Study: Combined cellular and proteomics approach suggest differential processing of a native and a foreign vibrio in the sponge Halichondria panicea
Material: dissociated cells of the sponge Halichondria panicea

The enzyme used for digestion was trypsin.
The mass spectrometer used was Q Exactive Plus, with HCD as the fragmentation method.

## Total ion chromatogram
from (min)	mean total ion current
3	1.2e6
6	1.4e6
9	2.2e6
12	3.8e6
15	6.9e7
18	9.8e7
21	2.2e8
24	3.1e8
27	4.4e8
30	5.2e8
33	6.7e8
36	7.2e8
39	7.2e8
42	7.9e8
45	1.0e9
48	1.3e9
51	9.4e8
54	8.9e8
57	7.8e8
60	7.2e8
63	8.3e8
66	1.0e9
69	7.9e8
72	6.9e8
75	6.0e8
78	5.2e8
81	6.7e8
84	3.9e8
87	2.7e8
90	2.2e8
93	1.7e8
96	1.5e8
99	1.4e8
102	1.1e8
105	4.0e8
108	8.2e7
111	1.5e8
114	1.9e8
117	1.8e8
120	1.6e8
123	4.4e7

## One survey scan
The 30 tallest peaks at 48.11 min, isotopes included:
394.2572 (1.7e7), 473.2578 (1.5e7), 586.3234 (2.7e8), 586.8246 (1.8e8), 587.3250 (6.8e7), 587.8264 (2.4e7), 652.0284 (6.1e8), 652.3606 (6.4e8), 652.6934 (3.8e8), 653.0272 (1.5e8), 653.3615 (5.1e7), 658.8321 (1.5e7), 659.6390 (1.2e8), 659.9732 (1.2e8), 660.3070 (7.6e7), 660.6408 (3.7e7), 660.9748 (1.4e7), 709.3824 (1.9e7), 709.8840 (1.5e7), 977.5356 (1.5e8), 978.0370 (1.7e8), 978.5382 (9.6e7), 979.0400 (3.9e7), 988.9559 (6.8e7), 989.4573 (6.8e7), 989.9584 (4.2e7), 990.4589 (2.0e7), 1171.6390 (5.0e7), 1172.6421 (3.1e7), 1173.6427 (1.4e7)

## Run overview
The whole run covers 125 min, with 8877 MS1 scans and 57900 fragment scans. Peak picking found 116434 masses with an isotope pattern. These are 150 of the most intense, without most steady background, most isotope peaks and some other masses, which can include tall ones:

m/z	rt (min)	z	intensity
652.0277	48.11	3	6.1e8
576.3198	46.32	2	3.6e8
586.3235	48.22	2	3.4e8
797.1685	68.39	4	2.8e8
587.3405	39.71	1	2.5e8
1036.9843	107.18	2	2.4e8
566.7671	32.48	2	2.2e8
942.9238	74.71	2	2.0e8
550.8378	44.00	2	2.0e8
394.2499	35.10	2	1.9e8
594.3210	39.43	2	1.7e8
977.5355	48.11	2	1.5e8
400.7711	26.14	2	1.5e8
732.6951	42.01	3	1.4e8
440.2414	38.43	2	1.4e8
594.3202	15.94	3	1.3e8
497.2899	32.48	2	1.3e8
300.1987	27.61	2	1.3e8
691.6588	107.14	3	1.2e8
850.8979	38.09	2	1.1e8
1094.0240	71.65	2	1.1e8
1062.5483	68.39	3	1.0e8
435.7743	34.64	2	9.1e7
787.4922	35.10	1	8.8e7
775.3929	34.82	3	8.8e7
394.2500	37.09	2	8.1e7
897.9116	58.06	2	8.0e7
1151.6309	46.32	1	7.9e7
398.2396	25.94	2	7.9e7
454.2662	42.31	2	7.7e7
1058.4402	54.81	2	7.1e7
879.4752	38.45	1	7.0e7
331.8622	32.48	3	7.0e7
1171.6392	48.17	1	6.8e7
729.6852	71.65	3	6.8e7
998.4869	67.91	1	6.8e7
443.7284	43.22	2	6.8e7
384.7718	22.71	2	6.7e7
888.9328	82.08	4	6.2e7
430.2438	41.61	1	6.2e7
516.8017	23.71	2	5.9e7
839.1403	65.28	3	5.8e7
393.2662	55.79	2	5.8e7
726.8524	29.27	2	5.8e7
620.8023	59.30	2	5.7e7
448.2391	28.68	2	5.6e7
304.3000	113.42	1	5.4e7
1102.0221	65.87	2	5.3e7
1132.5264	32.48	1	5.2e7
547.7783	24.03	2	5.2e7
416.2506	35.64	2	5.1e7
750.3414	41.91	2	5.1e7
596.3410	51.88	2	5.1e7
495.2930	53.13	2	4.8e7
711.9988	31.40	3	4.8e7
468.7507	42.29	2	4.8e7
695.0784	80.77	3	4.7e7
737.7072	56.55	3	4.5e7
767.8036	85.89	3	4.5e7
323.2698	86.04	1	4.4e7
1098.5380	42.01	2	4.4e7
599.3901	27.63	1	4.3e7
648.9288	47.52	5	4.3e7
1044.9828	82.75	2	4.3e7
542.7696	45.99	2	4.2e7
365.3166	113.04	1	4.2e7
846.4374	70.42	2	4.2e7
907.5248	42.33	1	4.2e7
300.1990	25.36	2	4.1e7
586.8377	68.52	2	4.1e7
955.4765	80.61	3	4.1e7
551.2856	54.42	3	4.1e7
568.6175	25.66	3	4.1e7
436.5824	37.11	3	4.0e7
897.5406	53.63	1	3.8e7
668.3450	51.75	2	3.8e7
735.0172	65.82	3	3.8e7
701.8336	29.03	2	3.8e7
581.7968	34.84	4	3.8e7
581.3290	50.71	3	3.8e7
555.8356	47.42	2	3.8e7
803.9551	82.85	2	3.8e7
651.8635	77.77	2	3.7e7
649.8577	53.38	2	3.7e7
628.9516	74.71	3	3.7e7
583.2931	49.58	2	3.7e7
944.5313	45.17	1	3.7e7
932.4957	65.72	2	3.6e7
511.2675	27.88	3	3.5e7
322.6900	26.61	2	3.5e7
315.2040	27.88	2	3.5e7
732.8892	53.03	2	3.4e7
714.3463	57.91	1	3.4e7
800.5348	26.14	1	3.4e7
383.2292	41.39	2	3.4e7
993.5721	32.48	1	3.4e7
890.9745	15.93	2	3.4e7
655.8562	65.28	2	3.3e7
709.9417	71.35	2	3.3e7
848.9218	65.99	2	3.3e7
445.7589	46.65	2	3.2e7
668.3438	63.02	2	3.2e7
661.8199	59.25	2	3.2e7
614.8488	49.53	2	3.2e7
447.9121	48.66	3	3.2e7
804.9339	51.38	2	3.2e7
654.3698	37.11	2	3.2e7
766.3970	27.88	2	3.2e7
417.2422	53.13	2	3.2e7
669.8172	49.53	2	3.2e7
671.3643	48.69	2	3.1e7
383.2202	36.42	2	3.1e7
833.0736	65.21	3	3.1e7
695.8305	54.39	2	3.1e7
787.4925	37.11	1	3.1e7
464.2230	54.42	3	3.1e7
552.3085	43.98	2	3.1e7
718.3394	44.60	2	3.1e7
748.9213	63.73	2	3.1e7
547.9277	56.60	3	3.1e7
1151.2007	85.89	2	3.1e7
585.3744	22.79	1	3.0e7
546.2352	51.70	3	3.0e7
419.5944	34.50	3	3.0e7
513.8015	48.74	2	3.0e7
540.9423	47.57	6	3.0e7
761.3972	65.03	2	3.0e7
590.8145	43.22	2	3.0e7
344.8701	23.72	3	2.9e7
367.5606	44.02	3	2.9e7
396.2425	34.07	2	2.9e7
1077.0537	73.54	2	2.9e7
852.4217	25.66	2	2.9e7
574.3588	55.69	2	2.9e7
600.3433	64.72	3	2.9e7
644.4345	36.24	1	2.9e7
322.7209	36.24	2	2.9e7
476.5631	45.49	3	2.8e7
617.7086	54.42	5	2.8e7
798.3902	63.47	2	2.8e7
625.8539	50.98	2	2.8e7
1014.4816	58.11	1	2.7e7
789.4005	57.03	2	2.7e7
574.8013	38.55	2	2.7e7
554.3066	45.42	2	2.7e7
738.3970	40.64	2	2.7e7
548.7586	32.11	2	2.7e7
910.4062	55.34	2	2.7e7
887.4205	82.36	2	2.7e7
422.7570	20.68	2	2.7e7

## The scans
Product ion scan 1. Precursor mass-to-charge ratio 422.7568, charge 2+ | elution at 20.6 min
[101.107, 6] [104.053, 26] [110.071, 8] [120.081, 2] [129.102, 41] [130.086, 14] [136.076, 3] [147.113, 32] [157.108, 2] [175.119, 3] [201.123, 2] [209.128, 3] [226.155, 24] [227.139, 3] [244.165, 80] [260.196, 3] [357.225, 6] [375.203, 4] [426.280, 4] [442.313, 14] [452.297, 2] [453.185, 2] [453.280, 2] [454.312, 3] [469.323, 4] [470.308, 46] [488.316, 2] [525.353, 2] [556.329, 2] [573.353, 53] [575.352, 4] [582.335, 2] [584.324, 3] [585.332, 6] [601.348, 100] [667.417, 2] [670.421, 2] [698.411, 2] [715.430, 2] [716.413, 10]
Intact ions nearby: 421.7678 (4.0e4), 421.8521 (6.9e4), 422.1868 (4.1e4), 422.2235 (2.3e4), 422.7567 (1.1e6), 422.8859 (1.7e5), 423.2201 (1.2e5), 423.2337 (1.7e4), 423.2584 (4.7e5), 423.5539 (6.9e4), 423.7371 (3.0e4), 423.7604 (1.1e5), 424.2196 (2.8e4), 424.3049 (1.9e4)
Peptide matches:
  RVTIMPK [confident, 98%]
Peak annotations:
[101.107, 6][K immonium] [104.053, 26][M immonium] [110.071, 8][unknown] [120.081, 2][unknown] [129.102, 41][y_1-H2O] [130.086, 14][y_1-NH3] [136.076, 3][unknown] [147.113, 32][y_1] [157.108, 2][unknown] [175.119, 3][unknown] [201.123, 2][VT internal] [209.128, 3][unknown] [226.155, 24][y_2-H2O] [227.139, 3][y_2-NH3] [244.165, 80][y_2] [260.196, 3][unknown] [357.225, 6][b_3] [375.203, 4][y_3] [426.280, 4][unknown] [442.313, 14][a_4] [452.297, 2][b_4-H2O] [453.185, 2][unknown] [453.280, 2][b_4-NH3] [454.312, 3][unknown] [469.323, 4][unknown] [470.308, 46][b_4] [488.316, 2][unknown] [525.353, 2][unknown] [556.329, 2][unknown] [573.353, 53][a_5] [575.352, 4][unknown] [582.335, 2][unknown] [584.324, 3][b_5-NH3] [585.332, 6][unknown] [601.348, 100][b_5] [667.417, 2][unknown] [670.421, 2][unknown] [698.411, 2][unknown] [715.430, 2][unknown] [716.413, 10][unknown]

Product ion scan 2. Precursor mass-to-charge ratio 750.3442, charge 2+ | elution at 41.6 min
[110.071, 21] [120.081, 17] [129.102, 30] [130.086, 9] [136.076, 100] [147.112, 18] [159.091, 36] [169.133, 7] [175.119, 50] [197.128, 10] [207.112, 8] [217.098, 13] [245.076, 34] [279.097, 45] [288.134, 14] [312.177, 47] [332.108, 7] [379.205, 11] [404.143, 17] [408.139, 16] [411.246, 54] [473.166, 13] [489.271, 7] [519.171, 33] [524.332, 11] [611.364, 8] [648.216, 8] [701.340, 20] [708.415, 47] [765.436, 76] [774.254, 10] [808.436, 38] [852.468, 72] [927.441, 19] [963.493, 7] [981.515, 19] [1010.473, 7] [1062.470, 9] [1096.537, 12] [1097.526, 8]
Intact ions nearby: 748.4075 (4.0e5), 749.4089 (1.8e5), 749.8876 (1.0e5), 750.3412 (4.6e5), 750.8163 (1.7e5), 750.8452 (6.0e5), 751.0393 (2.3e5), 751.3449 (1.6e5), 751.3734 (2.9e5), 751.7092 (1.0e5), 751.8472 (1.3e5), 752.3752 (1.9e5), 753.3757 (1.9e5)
Peptide matches:
  (-17.03)-QEYDESGPSIVHR [confident, 99%]
Peak annotations:
[110.071, 21][H immonium] [120.081, 17][unknown] [129.102, 30][unknown] [130.086, 9][unknown] [136.076, 100][Y immonium] [147.112, 18][unknown] [159.091, 36][unknown] [169.133, 7][unknown] [175.119, 50][y_1] [197.128, 10][unknown] [207.112, 8][unknown] [217.098, 13][unknown] [245.076, 34][DE internal] [279.097, 45][YD internal] [288.134, 14][unknown] [312.177, 47][y_2] [332.108, 7][DES internal] [379.205, 11][unknown] [404.143, 17][b_3] [408.139, 16][EYD internal] [411.246, 54][y_3] [473.166, 13][unknown] [489.271, 7][unknown] [519.171, 33][b_4] [524.332, 11][y_4] [611.364, 8][y_5] [648.216, 8][b_5] [701.340, 20][unknown] [708.415, 47][y_6] [765.436, 76][y_7] [774.254, 10][b_7-H2O] [808.436, 38][unknown] [852.468, 72][y_8] [927.441, 19][unknown] [963.493, 7][y_9-H2O] [981.515, 19][y_9] [1010.473, 7][unknown] [1062.470, 9][unknown] [1096.537, 12][y_10] [1097.526, 8][unknown]

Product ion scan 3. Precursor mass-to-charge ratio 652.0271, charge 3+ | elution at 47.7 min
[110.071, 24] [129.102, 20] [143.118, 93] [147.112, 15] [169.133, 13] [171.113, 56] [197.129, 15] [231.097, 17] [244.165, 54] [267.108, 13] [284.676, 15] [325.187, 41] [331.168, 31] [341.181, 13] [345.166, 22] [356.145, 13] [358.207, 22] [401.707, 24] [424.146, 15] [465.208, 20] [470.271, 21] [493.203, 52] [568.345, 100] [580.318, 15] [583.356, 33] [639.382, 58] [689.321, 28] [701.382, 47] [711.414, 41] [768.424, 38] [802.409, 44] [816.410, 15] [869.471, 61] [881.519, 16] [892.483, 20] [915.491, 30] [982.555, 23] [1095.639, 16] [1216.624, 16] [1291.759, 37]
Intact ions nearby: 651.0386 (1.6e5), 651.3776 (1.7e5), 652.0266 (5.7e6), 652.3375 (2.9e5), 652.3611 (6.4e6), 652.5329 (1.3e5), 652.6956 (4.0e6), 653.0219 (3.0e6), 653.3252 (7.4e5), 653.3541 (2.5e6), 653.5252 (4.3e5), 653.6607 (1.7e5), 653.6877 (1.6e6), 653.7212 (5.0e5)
Peptide matches:
  VAPEEHPVLLTEAPLNPK [probable, 95%]
Peak annotations:
[110.071, 24][H immonium] [129.102, 20][y_1-H2O] [143.118, 93][a_2] [147.112, 15][y_1] [169.133, 13][PV-CO internal] [171.113, 56][b_2] [197.129, 15][PV internal] [231.097, 17][TE internal] [244.165, 54][y_2] [267.108, 13][EH internal] [284.676, 15][y_5++] [325.187, 41][PLN internal] [331.168, 31][unknown] [341.181, 13][y_3-NH3] [345.166, 22][unknown] [356.145, 13][PEE internal] [358.207, 22][y_3] [401.707, 24][unknown] [424.146, 15][unknown] [465.208, 20][unknown] [470.271, 21][unknown] [493.203, 52][PEEH internal] [568.345, 100][y_5] [580.318, 15][unknown] [583.356, 33][unknown] [639.382, 58][y_6] [689.321, 28][PEEHPV internal] [701.382, 47][unknown] [711.414, 41][unknown] [768.424, 38][y_7] [802.409, 44][unknown] [816.410, 15][unknown] [869.471, 61][y_8] [881.519, 16][unknown] [892.483, 20][y_16++] [915.491, 30][unknown] [982.555, 23][y_9] [1095.639, 16][y_10] [1216.624, 16][unknown] [1291.759, 37][y_12]

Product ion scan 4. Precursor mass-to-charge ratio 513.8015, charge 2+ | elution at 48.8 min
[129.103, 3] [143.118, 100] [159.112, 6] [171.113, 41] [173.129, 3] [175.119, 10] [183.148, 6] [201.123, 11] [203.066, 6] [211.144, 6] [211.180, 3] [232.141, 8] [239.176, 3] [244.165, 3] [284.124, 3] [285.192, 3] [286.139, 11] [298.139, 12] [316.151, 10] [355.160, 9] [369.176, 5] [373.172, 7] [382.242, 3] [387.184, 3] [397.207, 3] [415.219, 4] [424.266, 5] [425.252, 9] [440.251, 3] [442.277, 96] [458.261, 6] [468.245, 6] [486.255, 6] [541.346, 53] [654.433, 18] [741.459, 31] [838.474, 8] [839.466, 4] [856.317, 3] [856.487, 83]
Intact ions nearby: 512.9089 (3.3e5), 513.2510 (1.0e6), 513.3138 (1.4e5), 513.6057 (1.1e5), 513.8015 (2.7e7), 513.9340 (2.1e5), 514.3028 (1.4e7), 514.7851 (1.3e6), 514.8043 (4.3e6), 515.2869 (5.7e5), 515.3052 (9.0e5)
Peptide matches:
  AVDSLVPIGR [confident, 99%]
Peak annotations:
[129.103, 3][unknown] [143.118, 100][a_2] [159.112, 6][unknown] [171.113, 41][b_2] [173.129, 3][SL-CO internal] [175.119, 10][y_1] [183.148, 6][PI-CO internal] [201.123, 11][SL internal] [203.066, 6][DS internal] [211.144, 6][PI internal] [211.180, 3][unknown] [232.141, 8][y_2] [239.176, 3][unknown] [244.165, 3][unknown] [284.124, 3][unknown] [285.192, 3][unknown] [286.139, 11][b_3] [298.139, 12][DSL-H2O internal] [316.151, 10][DSL internal] [355.160, 9][b_4-H2O] [369.176, 5][unknown] [373.172, 7][b_4] [382.242, 3][unknown] [387.184, 3][unknown] [397.207, 3][unknown] [415.219, 4][VDSL internal] [424.266, 5][y_4-H2O] [425.252, 9][y_4-NH3] [440.251, 3][unknown] [442.277, 96][y_4] [458.261, 6][a_5] [468.245, 6][b_5-H2O] [486.255, 6][b_5] [541.346, 53][y_5] [654.433, 18][y_6] [741.459, 31][y_7] [838.474, 8][y_8-H2O] [839.466, 4][y_8-NH3] [856.317, 3][unknown] [856.487, 83][y_8]

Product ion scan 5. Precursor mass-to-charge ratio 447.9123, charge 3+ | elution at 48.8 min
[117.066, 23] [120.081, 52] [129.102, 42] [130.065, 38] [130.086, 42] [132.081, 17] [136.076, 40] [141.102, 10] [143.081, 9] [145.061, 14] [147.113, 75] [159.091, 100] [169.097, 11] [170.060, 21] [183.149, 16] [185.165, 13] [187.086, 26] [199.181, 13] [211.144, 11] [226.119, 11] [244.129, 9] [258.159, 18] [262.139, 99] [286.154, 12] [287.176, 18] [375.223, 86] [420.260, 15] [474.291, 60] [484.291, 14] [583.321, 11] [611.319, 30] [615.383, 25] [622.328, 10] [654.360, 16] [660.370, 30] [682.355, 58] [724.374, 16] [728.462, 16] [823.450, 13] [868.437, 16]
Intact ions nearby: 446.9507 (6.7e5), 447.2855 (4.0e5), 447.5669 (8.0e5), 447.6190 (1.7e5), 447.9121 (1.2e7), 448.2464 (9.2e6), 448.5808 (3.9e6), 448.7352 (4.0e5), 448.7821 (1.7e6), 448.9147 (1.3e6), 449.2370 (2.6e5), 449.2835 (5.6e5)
Peptide matches:
  GSFK(+28.03)YAWVLDK [probable, 85%]
Peak annotations:
[117.066, 23][a_2] [120.081, 52][F immonium] [129.102, 42][y_1-H2O] [130.065, 38][unknown] [130.086, 42][y_1-NH3] [132.081, 17][unknown] [136.076, 40][Y immonium] [141.102, 10][unknown] [143.081, 9][unknown] [145.061, 14][b_2] [147.113, 75][y_1] [159.091, 100][W immonium] [169.097, 11][unknown] [170.060, 21][unknown] [183.149, 16][unknown] [185.165, 13][unknown] [187.086, 26][unknown] [199.181, 13][unknown] [211.144, 11][unknown] [226.119, 11][unknown] [244.129, 9][y_2-H2O] [258.159, 18][WV-CO internal] [262.139, 99][y_2] [286.154, 12][WV internal] [287.176, 18][unknown] [375.223, 86][y_3] [420.260, 15][unknown] [474.291, 60][y_4] [484.291, 14][unknown] [583.321, 11][a_5] [611.319, 30][b_5] [615.383, 25][unknown] [622.328, 10][unknown] [654.360, 16][a_6] [660.370, 30][y_5] [682.355, 58][b_6] [724.374, 16][unknown] [728.462, 16][unknown] [823.450, 13][unknown] [868.437, 16][b_7]

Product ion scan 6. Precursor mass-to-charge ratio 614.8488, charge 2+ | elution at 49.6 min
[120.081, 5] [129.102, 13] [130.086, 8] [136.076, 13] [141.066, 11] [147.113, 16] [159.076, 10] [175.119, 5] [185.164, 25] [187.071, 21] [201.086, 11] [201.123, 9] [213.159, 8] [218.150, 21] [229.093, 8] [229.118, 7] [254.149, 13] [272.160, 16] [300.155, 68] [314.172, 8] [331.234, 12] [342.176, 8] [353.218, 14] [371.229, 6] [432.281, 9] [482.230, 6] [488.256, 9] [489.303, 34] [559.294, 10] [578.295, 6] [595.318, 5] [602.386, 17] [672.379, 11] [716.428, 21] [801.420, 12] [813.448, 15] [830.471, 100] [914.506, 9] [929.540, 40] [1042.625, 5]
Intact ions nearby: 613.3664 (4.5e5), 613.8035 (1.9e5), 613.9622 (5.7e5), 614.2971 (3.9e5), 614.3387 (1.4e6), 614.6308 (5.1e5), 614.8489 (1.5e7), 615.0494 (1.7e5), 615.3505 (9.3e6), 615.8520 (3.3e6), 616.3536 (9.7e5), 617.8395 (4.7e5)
Peptide matches:
  ADLVNNLGTIAK [confident, 99%]
Peak annotations:
[120.081, 5][unknown] [129.102, 13][y_1-H2O] [130.086, 8][y_1-NH3] [136.076, 13][unknown] [141.066, 11][unknown] [147.113, 16][y_1] [159.076, 10][a_2] [175.119, 5][unknown] [185.164, 25][LV-CO internal] [187.071, 21][b_2] [201.086, 11][unknown] [201.123, 9][y_2-NH3] [213.159, 8][LV internal] [218.150, 21][y_2] [229.093, 8][NN internal] [229.118, 7][DL internal] [254.149, 13][unknown] [272.160, 16][a_3] [300.155, 68][b_3] [314.172, 8][unknown] [331.234, 12][y_3] [342.176, 8][NNL internal] [353.218, 14][unknown] [371.229, 6][unknown] [432.281, 9][y_4] [482.230, 6][unknown] [488.256, 9][unknown] [489.303, 34][y_5] [559.294, 10][unknown] [578.295, 6][unknown] [595.318, 5][unknown] [602.386, 17][y_6] [672.379, 11][unknown] [716.428, 21][y_7] [801.420, 12][unknown] [813.448, 15][y_8-NH3] [830.471, 100][y_8] [914.506, 9][unknown] [929.540, 40][y_9] [1042.625, 5][y_10]

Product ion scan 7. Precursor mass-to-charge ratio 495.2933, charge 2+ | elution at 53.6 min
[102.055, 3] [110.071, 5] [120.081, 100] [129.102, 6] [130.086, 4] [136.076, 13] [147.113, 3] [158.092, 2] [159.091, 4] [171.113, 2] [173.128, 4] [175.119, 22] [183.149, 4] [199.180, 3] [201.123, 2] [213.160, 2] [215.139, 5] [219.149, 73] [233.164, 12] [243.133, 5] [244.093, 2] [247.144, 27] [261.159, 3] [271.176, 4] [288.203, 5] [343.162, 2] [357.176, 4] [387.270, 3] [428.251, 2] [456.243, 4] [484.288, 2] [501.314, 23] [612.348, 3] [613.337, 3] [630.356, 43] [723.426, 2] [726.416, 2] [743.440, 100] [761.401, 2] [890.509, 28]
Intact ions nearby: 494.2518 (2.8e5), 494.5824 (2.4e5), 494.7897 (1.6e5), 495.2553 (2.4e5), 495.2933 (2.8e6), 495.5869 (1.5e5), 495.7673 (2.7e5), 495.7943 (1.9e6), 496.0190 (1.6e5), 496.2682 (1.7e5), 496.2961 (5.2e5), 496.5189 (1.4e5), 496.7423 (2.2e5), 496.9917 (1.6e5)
Peptide matches:
  VFLENVIR [confident, 99%]
Peak annotations:
[102.055, 3][E immonium] [110.071, 5][unknown] [120.081, 100][F immonium] [129.102, 6][unknown] [130.086, 4][unknown] [136.076, 13][unknown] [147.113, 3][unknown] [158.092, 2][y_1-NH3] [159.091, 4][unknown] [171.113, 2][unknown] [173.128, 4][unknown] [175.119, 22][y_1] [183.149, 4][unknown] [199.180, 3][unknown] [201.123, 2][unknown] [213.160, 2][VI internal] [215.139, 5][LE-CO internal] [219.149, 73][a_2] [233.164, 12][FL-CO internal] [243.133, 5][LE internal] [244.093, 2][EN internal] [247.144, 27][b_2] [261.159, 3][FL internal] [271.176, 4][y_2-NH3] [288.203, 5][y_2] [343.162, 2][ENV internal] [357.176, 4][LEN internal] [387.270, 3][y_3] [428.251, 2][unknown] [456.243, 4][LENV internal] [484.288, 2][y_4-NH3] [501.314, 23][y_4] [612.348, 3][y_5-H2O] [613.337, 3][unknown] [630.356, 43][y_5] [723.426, 2][unknown] [726.416, 2][y_6-NH3] [743.440, 100][y_6] [761.401, 2][unknown] [890.509, 28][y_7]

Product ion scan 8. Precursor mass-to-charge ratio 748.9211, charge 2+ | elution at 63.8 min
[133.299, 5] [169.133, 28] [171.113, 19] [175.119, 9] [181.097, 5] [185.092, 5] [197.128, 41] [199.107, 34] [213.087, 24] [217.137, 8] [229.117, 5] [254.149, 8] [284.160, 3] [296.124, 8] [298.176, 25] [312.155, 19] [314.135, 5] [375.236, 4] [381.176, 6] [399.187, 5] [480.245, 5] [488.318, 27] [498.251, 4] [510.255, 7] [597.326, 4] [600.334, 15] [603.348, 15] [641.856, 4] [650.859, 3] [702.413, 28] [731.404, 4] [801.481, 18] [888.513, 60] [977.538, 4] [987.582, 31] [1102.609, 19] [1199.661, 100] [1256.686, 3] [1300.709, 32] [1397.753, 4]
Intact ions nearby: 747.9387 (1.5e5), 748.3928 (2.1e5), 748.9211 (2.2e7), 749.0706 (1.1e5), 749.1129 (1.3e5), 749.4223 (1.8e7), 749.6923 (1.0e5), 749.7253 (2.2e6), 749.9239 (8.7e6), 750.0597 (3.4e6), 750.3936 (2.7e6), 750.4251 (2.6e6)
Peptide matches:
  VPTPDVSVVDLTVR [confident, 99%]
Peak annotations:
[133.299, 5][unknown] [169.133, 28][a_2] [171.113, 19][PT-CO internal] [175.119, 9][y_1] [181.097, 5][PT-H2O internal] [185.092, 5][PD-CO internal] [197.128, 41][b_2] [199.107, 34][PT internal] [213.087, 24][PD internal] [217.137, 8][unknown] [229.117, 5][DL internal] [254.149, 8][unknown] [284.160, 3][unknown] [296.124, 8][TPD-H2O internal] [298.176, 25][b_3] [312.155, 19][PDV internal] [314.135, 5][TPD internal] [375.236, 4][y_3] [381.176, 6][unknown] [399.187, 5][PDVS internal] [480.245, 5][unknown] [488.318, 27][y_4] [498.251, 4][PDVSV internal] [510.255, 7][b_5] [597.326, 4][PDVSVV internal] [600.334, 15][y_11++] [603.348, 15][y_5] [641.856, 4][y_12-H2O++] [650.859, 3][y_12++] [702.413, 28][y_6] [731.404, 4][unknown] [801.481, 18][y_7] [888.513, 60][y_8] [977.538, 4][unknown] [987.582, 31][y_9] [1102.609, 19][y_10] [1199.661, 100][y_11] [1256.686, 3][unknown] [1300.709, 32][y_12] [1397.753, 4][y_13]

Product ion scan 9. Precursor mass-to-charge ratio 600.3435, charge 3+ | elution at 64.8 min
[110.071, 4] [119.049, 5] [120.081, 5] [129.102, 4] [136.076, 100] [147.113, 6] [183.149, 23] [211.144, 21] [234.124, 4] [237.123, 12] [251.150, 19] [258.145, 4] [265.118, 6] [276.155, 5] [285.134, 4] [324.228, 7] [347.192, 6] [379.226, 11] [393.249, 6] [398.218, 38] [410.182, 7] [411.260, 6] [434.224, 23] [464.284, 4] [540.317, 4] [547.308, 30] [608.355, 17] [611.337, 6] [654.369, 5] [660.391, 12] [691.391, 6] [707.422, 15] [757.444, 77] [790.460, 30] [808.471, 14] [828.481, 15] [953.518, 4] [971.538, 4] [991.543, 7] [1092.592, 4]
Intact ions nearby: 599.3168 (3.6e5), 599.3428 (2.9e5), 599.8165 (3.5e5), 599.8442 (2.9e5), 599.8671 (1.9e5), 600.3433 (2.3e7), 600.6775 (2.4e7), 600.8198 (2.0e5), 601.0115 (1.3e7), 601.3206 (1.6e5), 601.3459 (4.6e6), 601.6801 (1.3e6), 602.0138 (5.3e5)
Peptide matches:
  IHFPLVTYAPIISAEK [confident, 99%]
Peak annotations:
[110.071, 4][H immonium] [119.049, 5][unknown] [120.081, 5][F immonium] [129.102, 4][y_1-H2O] [136.076, 100][Y immonium] [147.113, 6][y_1] [183.149, 23][PL-CO internal] [211.144, 21][PL internal] [234.124, 4][unknown] [237.123, 12][TY-CO internal] [251.150, 19][b_2] [258.145, 4][y_2-H2O] [265.118, 6][TY internal] [276.155, 5][y_2] [285.134, 4][HF internal] [324.228, 7][PII internal] [347.192, 6][y_3] [379.226, 11][y_7++] [393.249, 6][unknown] [398.218, 38][b_3] [410.182, 7][unknown] [411.260, 6][PLVT internal] [434.224, 23][y_4] [464.284, 4][unknown] [540.317, 4][unknown] [547.308, 30][y_5] [608.355, 17][b_5] [611.337, 6][PIISAE internal] [654.369, 5][unknown] [660.391, 12][y_6] [691.391, 6][unknown] [707.422, 15][b_6] [757.444, 77][y_7] [790.460, 30][b_7-H2O] [808.471, 14][b_7] [828.481, 15][y_8] [953.518, 4][b_8-H2O] [971.538, 4][b_8] [991.543, 7][y_9] [1092.592, 4][y_10]

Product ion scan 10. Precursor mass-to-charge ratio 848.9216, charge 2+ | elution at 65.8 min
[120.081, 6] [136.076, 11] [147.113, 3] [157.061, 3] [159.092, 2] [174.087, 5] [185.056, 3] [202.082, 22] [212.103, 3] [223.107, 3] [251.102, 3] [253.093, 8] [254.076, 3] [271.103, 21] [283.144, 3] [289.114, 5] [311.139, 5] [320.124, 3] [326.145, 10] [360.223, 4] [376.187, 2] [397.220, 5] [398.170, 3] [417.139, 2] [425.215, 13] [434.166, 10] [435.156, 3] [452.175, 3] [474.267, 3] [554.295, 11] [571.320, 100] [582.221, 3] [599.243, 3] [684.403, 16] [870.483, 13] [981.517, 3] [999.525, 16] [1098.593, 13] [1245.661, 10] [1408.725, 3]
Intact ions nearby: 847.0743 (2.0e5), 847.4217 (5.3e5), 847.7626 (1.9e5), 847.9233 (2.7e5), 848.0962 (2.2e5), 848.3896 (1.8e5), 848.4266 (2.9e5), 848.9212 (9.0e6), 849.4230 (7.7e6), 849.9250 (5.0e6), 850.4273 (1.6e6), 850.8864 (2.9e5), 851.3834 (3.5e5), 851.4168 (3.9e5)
Peptide matches:
  NSSYFVEWIPNNVK [confident, 99%]
Peak annotations:
[120.081, 6][F immonium] [136.076, 11][Y immonium] [147.113, 3][y_1] [157.061, 3][unknown] [159.092, 2][W immonium] [174.087, 5][a_2] [185.056, 3][b_2-NH3] [202.082, 22][b_2] [212.103, 3][PN internal] [223.107, 3][SY-CO internal] [251.102, 3][SY internal] [253.093, 8][unknown] [254.076, 3][unknown] [271.103, 21][b_3-H2O] [283.144, 3][YF-CO internal] [289.114, 5][b_3] [311.139, 5][YF internal] [320.124, 3][unknown] [326.145, 10][PNN internal] [360.223, 4][y_3] [376.187, 2][FVE internal] [397.220, 5][WIP internal] [398.170, 3][SYF internal] [417.139, 2][unknown] [425.215, 13][PNNV internal] [434.166, 10][b_4-H2O] [435.156, 3][unknown] [452.175, 3][b_4] [474.267, 3][y_4] [554.295, 11][y_5-NH3] [571.320, 100][y_5] [582.221, 3][b_5-NH3] [599.243, 3][b_5] [684.403, 16][y_6] [870.483, 13][y_7] [981.517, 3][y_8-H2O] [999.525, 16][y_8] [1098.593, 13][y_9] [1245.661, 10][y_10] [1408.725, 3][y_11]

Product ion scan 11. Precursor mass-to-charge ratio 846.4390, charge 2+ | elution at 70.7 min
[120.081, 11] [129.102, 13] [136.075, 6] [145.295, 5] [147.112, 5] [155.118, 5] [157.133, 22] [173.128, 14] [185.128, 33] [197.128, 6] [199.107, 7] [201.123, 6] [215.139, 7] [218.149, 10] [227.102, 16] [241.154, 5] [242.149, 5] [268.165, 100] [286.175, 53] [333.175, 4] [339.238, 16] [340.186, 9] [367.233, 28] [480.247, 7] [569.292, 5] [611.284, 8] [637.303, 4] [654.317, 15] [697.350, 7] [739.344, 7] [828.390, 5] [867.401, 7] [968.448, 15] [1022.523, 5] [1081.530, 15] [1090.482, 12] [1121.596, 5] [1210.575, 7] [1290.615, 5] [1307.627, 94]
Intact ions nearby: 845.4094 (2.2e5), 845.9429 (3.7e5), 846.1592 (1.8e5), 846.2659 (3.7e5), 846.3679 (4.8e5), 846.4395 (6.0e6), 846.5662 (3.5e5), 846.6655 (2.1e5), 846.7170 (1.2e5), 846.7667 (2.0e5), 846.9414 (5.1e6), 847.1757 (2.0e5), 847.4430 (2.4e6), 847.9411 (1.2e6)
Peptide matches:
  ALTVPELTQQMFDAK [confident, 99%]
Peak annotations:
[120.081, 11][F immonium] [129.102, 13][y_1-H2O] [136.075, 6][unknown] [145.295, 5][unknown] [147.112, 5][y_1] [155.118, 5][unknown] [157.133, 22][a_2] [173.128, 14][unknown] [185.128, 33][b_2] [197.128, 6][VP internal] [199.107, 7][PE-CO internal] [201.123, 6][y_2-NH3] [215.139, 7][LT internal] [218.149, 10][y_2] [227.102, 16][PE internal] [241.154, 5][unknown] [242.149, 5][unknown] [268.165, 100][b_3-H2O] [286.175, 53][b_3] [333.175, 4][y_3] [339.238, 16][unknown] [340.186, 9][PEL internal] [367.233, 28][b_4-H2O] [480.247, 7][y_4] [569.292, 5][PELTQ internal] [611.284, 8][y_5] [637.303, 4][unknown] [654.317, 15][y_11++] [697.350, 7][PELTQQ internal] [739.344, 7][y_6] [828.390, 5][unknown] [867.401, 7][y_7] [968.448, 15][y_8] [1022.523, 5][unknown] [1081.530, 15][y_9] [1090.482, 12][unknown] [1121.596, 5][unknown] [1210.575, 7][y_10] [1290.615, 5][unknown] [1307.627, 94][y_11]

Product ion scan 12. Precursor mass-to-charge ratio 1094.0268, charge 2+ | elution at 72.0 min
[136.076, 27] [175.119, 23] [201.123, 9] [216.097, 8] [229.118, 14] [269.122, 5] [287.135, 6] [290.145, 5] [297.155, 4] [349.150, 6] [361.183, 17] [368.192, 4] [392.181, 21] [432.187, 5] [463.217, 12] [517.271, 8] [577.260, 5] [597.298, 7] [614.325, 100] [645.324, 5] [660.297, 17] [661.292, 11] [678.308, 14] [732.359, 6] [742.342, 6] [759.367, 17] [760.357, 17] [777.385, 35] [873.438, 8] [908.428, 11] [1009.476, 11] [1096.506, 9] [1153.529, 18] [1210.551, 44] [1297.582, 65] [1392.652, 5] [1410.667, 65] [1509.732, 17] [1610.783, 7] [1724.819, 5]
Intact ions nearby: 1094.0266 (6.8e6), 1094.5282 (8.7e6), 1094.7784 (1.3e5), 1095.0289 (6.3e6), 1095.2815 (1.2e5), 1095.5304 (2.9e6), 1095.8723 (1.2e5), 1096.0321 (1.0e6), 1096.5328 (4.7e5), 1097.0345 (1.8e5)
Peptide matches:
  DLYANTALSGGTTMYPGIADR [probable, 90%]
Peak annotations:
[136.076, 27][Y immonium] [175.119, 23][y_1] [201.123, 9][a_2] [216.097, 8][GGT internal] [229.118, 14][b_2] [269.122, 5][ANT-H2O internal] [287.135, 6][ANT internal] [290.145, 5][y_2] [297.155, 4][unknown] [349.150, 6][YAN internal] [361.183, 17][y_3] [368.192, 4][unknown] [392.181, 21][b_3] [432.187, 5][unknown] [463.217, 12][b_4] [517.271, 8][unknown] [577.260, 5][b_5] [597.298, 7][unknown] [614.325, 100][unknown] [645.324, 5][unknown] [660.297, 17][b_6-H2O] [661.292, 11][unknown] [678.308, 14][b_6] [732.359, 6][unknown] [742.342, 6][unknown] [759.367, 17][unknown] [760.357, 17][unknown] [777.385, 35][unknown] [873.438, 8][unknown] [908.428, 11][unknown] [1009.476, 11][unknown] [1096.506, 9][unknown] [1153.529, 18][unknown] [1210.551, 44][unknown] [1297.582, 65][unknown] [1392.652, 5][unknown] [1410.667, 65][unknown] [1509.732, 17][y_15] [1610.783, 7][y_16] [1724.819, 5][y_17]

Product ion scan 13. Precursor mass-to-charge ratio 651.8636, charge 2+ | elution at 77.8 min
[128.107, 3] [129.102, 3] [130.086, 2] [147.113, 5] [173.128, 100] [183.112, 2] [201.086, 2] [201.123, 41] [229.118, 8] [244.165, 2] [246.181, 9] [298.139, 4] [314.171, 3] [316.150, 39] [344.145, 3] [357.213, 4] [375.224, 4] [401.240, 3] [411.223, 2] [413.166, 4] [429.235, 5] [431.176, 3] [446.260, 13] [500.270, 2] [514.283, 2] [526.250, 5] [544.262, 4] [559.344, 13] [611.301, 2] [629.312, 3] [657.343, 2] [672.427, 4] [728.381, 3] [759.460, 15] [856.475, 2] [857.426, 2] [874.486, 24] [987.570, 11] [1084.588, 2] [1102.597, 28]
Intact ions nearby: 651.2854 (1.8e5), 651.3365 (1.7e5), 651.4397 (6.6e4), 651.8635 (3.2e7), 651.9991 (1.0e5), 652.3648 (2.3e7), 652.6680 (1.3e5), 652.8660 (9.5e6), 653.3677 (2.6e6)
Peptide matches:
  SLDLDSIIAEVK [confident, 99%]
Peak annotations:
[128.107, 3][unknown] [129.102, 3][y_1-H2O] [130.086, 2][y_1-NH3] [147.113, 5][y_1] [173.128, 100][a_2] [183.112, 2][b_2-H2O] [201.086, 2][AE internal] [201.123, 41][b_2] [229.118, 8][LD internal] [244.165, 2][unknown] [246.181, 9][y_2] [298.139, 4][b_3-H2O] [314.171, 3][IAE internal] [316.150, 39][b_3] [344.145, 3][DLD internal] [357.213, 4][y_3-H2O] [375.224, 4][y_3] [401.240, 3][a_4] [411.223, 2][b_4-H2O] [413.166, 4][unknown] [429.235, 5][b_4] [431.176, 3][DLDS internal] [446.260, 13][y_4] [500.270, 2][unknown] [514.283, 2][unknown] [526.250, 5][b_5-H2O] [544.262, 4][b_5] [559.344, 13][y_5] [611.301, 2][unknown] [629.312, 3][unknown] [657.343, 2][unknown] [672.427, 4][y_6] [728.381, 3][unknown] [759.460, 15][y_7] [856.475, 2][y_8-H2O] [857.426, 2][unknown] [874.486, 24][y_8] [987.570, 11][y_9] [1084.588, 2][y_10-H2O] [1102.597, 28][y_10]

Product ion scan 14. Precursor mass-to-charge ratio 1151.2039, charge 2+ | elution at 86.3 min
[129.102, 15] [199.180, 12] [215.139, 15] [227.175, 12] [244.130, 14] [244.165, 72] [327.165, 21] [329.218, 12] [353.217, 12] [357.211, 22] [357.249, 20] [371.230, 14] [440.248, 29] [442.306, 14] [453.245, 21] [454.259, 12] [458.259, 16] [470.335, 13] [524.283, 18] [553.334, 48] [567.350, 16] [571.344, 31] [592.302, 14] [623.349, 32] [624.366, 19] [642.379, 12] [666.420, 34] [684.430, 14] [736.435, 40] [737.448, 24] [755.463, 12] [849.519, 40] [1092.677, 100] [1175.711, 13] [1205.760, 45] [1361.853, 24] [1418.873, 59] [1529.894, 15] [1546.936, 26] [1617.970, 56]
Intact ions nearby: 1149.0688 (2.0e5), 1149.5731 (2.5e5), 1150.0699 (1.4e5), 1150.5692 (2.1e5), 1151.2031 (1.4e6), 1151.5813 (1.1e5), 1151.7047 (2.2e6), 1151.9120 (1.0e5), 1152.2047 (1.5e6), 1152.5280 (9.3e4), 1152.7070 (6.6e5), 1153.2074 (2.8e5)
Peptide matches:
  LLSGVTIAQGGVLPNIQAVLLPK [confident, 99%]
Peak annotations:
[129.102, 15][y_1-H2O] [199.180, 12][a_2] [215.139, 15][TI internal] [227.175, 12][b_2] [244.130, 14][SGV internal] [244.165, 72][y_2] [327.165, 21][unknown] [329.218, 12][unknown] [353.217, 12][b_4-H2O] [357.211, 22][LSGV internal] [357.249, 20][y_3] [371.230, 14][b_4] [440.248, 29][unknown] [442.306, 14][unknown] [453.245, 21][PNIQ internal] [454.259, 12][unknown] [458.259, 16][unknown] [470.335, 13][y_4] [524.283, 18][PNIQA internal] [553.334, 48][b_6-H2O] [567.350, 16][unknown] [571.344, 31][b_6] [592.302, 14][unknown] [623.349, 32][PNIQAV internal] [624.366, 19][unknown] [642.379, 12][unknown] [666.420, 34][b_7-H2O] [684.430, 14][b_7] [736.435, 40][unknown] [737.448, 24][unknown] [755.463, 12][b_8] [849.519, 40][unknown] [1092.677, 100][y_10] [1175.711, 13][unknown] [1205.760, 45][y_11] [1361.853, 24][y_13] [1418.873, 59][y_14] [1529.894, 15][y_15-NH3] [1546.936, 26][y_15] [1617.970, 56][y_16]

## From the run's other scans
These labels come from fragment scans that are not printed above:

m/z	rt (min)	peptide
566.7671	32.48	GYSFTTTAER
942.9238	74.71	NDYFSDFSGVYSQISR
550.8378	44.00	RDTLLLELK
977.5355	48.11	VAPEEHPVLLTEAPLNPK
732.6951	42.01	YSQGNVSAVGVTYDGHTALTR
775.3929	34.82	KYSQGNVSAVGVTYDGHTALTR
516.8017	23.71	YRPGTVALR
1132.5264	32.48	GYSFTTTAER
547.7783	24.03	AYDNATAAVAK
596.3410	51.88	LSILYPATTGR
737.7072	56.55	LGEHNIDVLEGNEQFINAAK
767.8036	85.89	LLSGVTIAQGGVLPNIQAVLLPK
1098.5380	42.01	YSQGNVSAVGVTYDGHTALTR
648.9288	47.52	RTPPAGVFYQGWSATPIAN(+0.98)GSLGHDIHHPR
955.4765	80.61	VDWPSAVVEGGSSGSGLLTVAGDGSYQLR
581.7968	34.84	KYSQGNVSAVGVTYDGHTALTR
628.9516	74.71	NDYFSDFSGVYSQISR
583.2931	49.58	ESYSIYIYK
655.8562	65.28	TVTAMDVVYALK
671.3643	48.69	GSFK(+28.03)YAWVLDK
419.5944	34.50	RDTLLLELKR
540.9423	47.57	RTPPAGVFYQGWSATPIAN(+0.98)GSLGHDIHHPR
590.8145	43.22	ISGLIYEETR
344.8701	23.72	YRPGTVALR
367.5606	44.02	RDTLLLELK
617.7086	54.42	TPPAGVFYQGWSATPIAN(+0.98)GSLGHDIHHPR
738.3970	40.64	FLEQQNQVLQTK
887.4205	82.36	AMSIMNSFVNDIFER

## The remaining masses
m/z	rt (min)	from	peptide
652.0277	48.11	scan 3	VAPEEHPVLLTEAPLNPK
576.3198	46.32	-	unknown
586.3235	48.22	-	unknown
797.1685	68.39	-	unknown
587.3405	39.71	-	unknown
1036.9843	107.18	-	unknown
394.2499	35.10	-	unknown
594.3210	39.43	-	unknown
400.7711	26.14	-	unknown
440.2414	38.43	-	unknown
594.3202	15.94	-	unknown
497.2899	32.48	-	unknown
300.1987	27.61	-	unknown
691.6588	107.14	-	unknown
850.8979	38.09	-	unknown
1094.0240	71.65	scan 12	DLYANTALSGGTTMYPGIADR
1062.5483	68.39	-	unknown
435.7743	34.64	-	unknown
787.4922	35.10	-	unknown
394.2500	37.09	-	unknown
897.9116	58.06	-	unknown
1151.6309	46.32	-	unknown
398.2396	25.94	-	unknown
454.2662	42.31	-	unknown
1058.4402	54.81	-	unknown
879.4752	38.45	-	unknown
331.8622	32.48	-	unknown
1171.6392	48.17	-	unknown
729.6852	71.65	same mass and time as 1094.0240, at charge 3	DLYANTALSGGTTMYPGIADR
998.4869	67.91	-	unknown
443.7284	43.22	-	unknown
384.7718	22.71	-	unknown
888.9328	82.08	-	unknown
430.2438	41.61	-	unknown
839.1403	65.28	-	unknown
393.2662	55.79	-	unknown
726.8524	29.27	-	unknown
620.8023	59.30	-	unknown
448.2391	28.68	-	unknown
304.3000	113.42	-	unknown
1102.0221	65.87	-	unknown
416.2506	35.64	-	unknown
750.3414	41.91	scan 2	(-17.03)-QEYDESGPSIVHR
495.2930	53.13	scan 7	VFLENVIR
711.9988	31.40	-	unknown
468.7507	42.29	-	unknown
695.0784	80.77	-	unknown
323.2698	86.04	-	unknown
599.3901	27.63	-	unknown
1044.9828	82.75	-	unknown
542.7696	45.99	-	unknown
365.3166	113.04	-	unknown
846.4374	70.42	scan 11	ALTVPELTQQMFDAK
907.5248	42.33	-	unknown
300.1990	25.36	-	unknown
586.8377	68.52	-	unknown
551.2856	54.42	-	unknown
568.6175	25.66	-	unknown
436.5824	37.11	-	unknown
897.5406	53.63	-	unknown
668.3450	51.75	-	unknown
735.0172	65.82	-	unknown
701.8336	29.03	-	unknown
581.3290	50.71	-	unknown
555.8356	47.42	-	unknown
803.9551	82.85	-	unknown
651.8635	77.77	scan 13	SLDLDSIIAEVK
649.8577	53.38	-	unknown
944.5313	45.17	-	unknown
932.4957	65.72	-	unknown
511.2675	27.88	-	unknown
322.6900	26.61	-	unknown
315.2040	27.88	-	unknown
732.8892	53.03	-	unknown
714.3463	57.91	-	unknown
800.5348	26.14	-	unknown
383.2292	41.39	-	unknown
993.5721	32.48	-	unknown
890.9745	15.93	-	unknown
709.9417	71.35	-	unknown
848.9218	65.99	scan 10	NSSYFVEWIPNNVK
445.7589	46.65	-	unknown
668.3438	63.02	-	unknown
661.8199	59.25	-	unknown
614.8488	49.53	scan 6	ADLVNNLGTIAK
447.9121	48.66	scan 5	GSFK(+28.03)YAWVLDK
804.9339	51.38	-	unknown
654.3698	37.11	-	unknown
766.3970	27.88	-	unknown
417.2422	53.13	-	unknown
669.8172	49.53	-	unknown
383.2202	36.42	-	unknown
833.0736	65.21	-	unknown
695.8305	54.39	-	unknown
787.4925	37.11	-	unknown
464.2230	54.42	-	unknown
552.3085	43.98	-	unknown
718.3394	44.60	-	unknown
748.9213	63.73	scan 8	VPTPDVSVVDLTVR
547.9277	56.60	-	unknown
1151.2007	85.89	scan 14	LLSGVTIAQGGVLPNIQAVLLPK
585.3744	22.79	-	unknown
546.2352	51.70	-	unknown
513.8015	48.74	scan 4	AVDSLVPIGR
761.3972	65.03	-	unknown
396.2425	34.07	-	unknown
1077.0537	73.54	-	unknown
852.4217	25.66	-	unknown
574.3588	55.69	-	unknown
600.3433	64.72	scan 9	IHFPLVTYAPIISAEK
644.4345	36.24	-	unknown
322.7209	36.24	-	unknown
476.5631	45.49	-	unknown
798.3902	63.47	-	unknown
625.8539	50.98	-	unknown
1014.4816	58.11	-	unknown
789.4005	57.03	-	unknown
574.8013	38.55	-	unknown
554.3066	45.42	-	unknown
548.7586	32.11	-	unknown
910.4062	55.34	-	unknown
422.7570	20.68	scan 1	RVTIMPK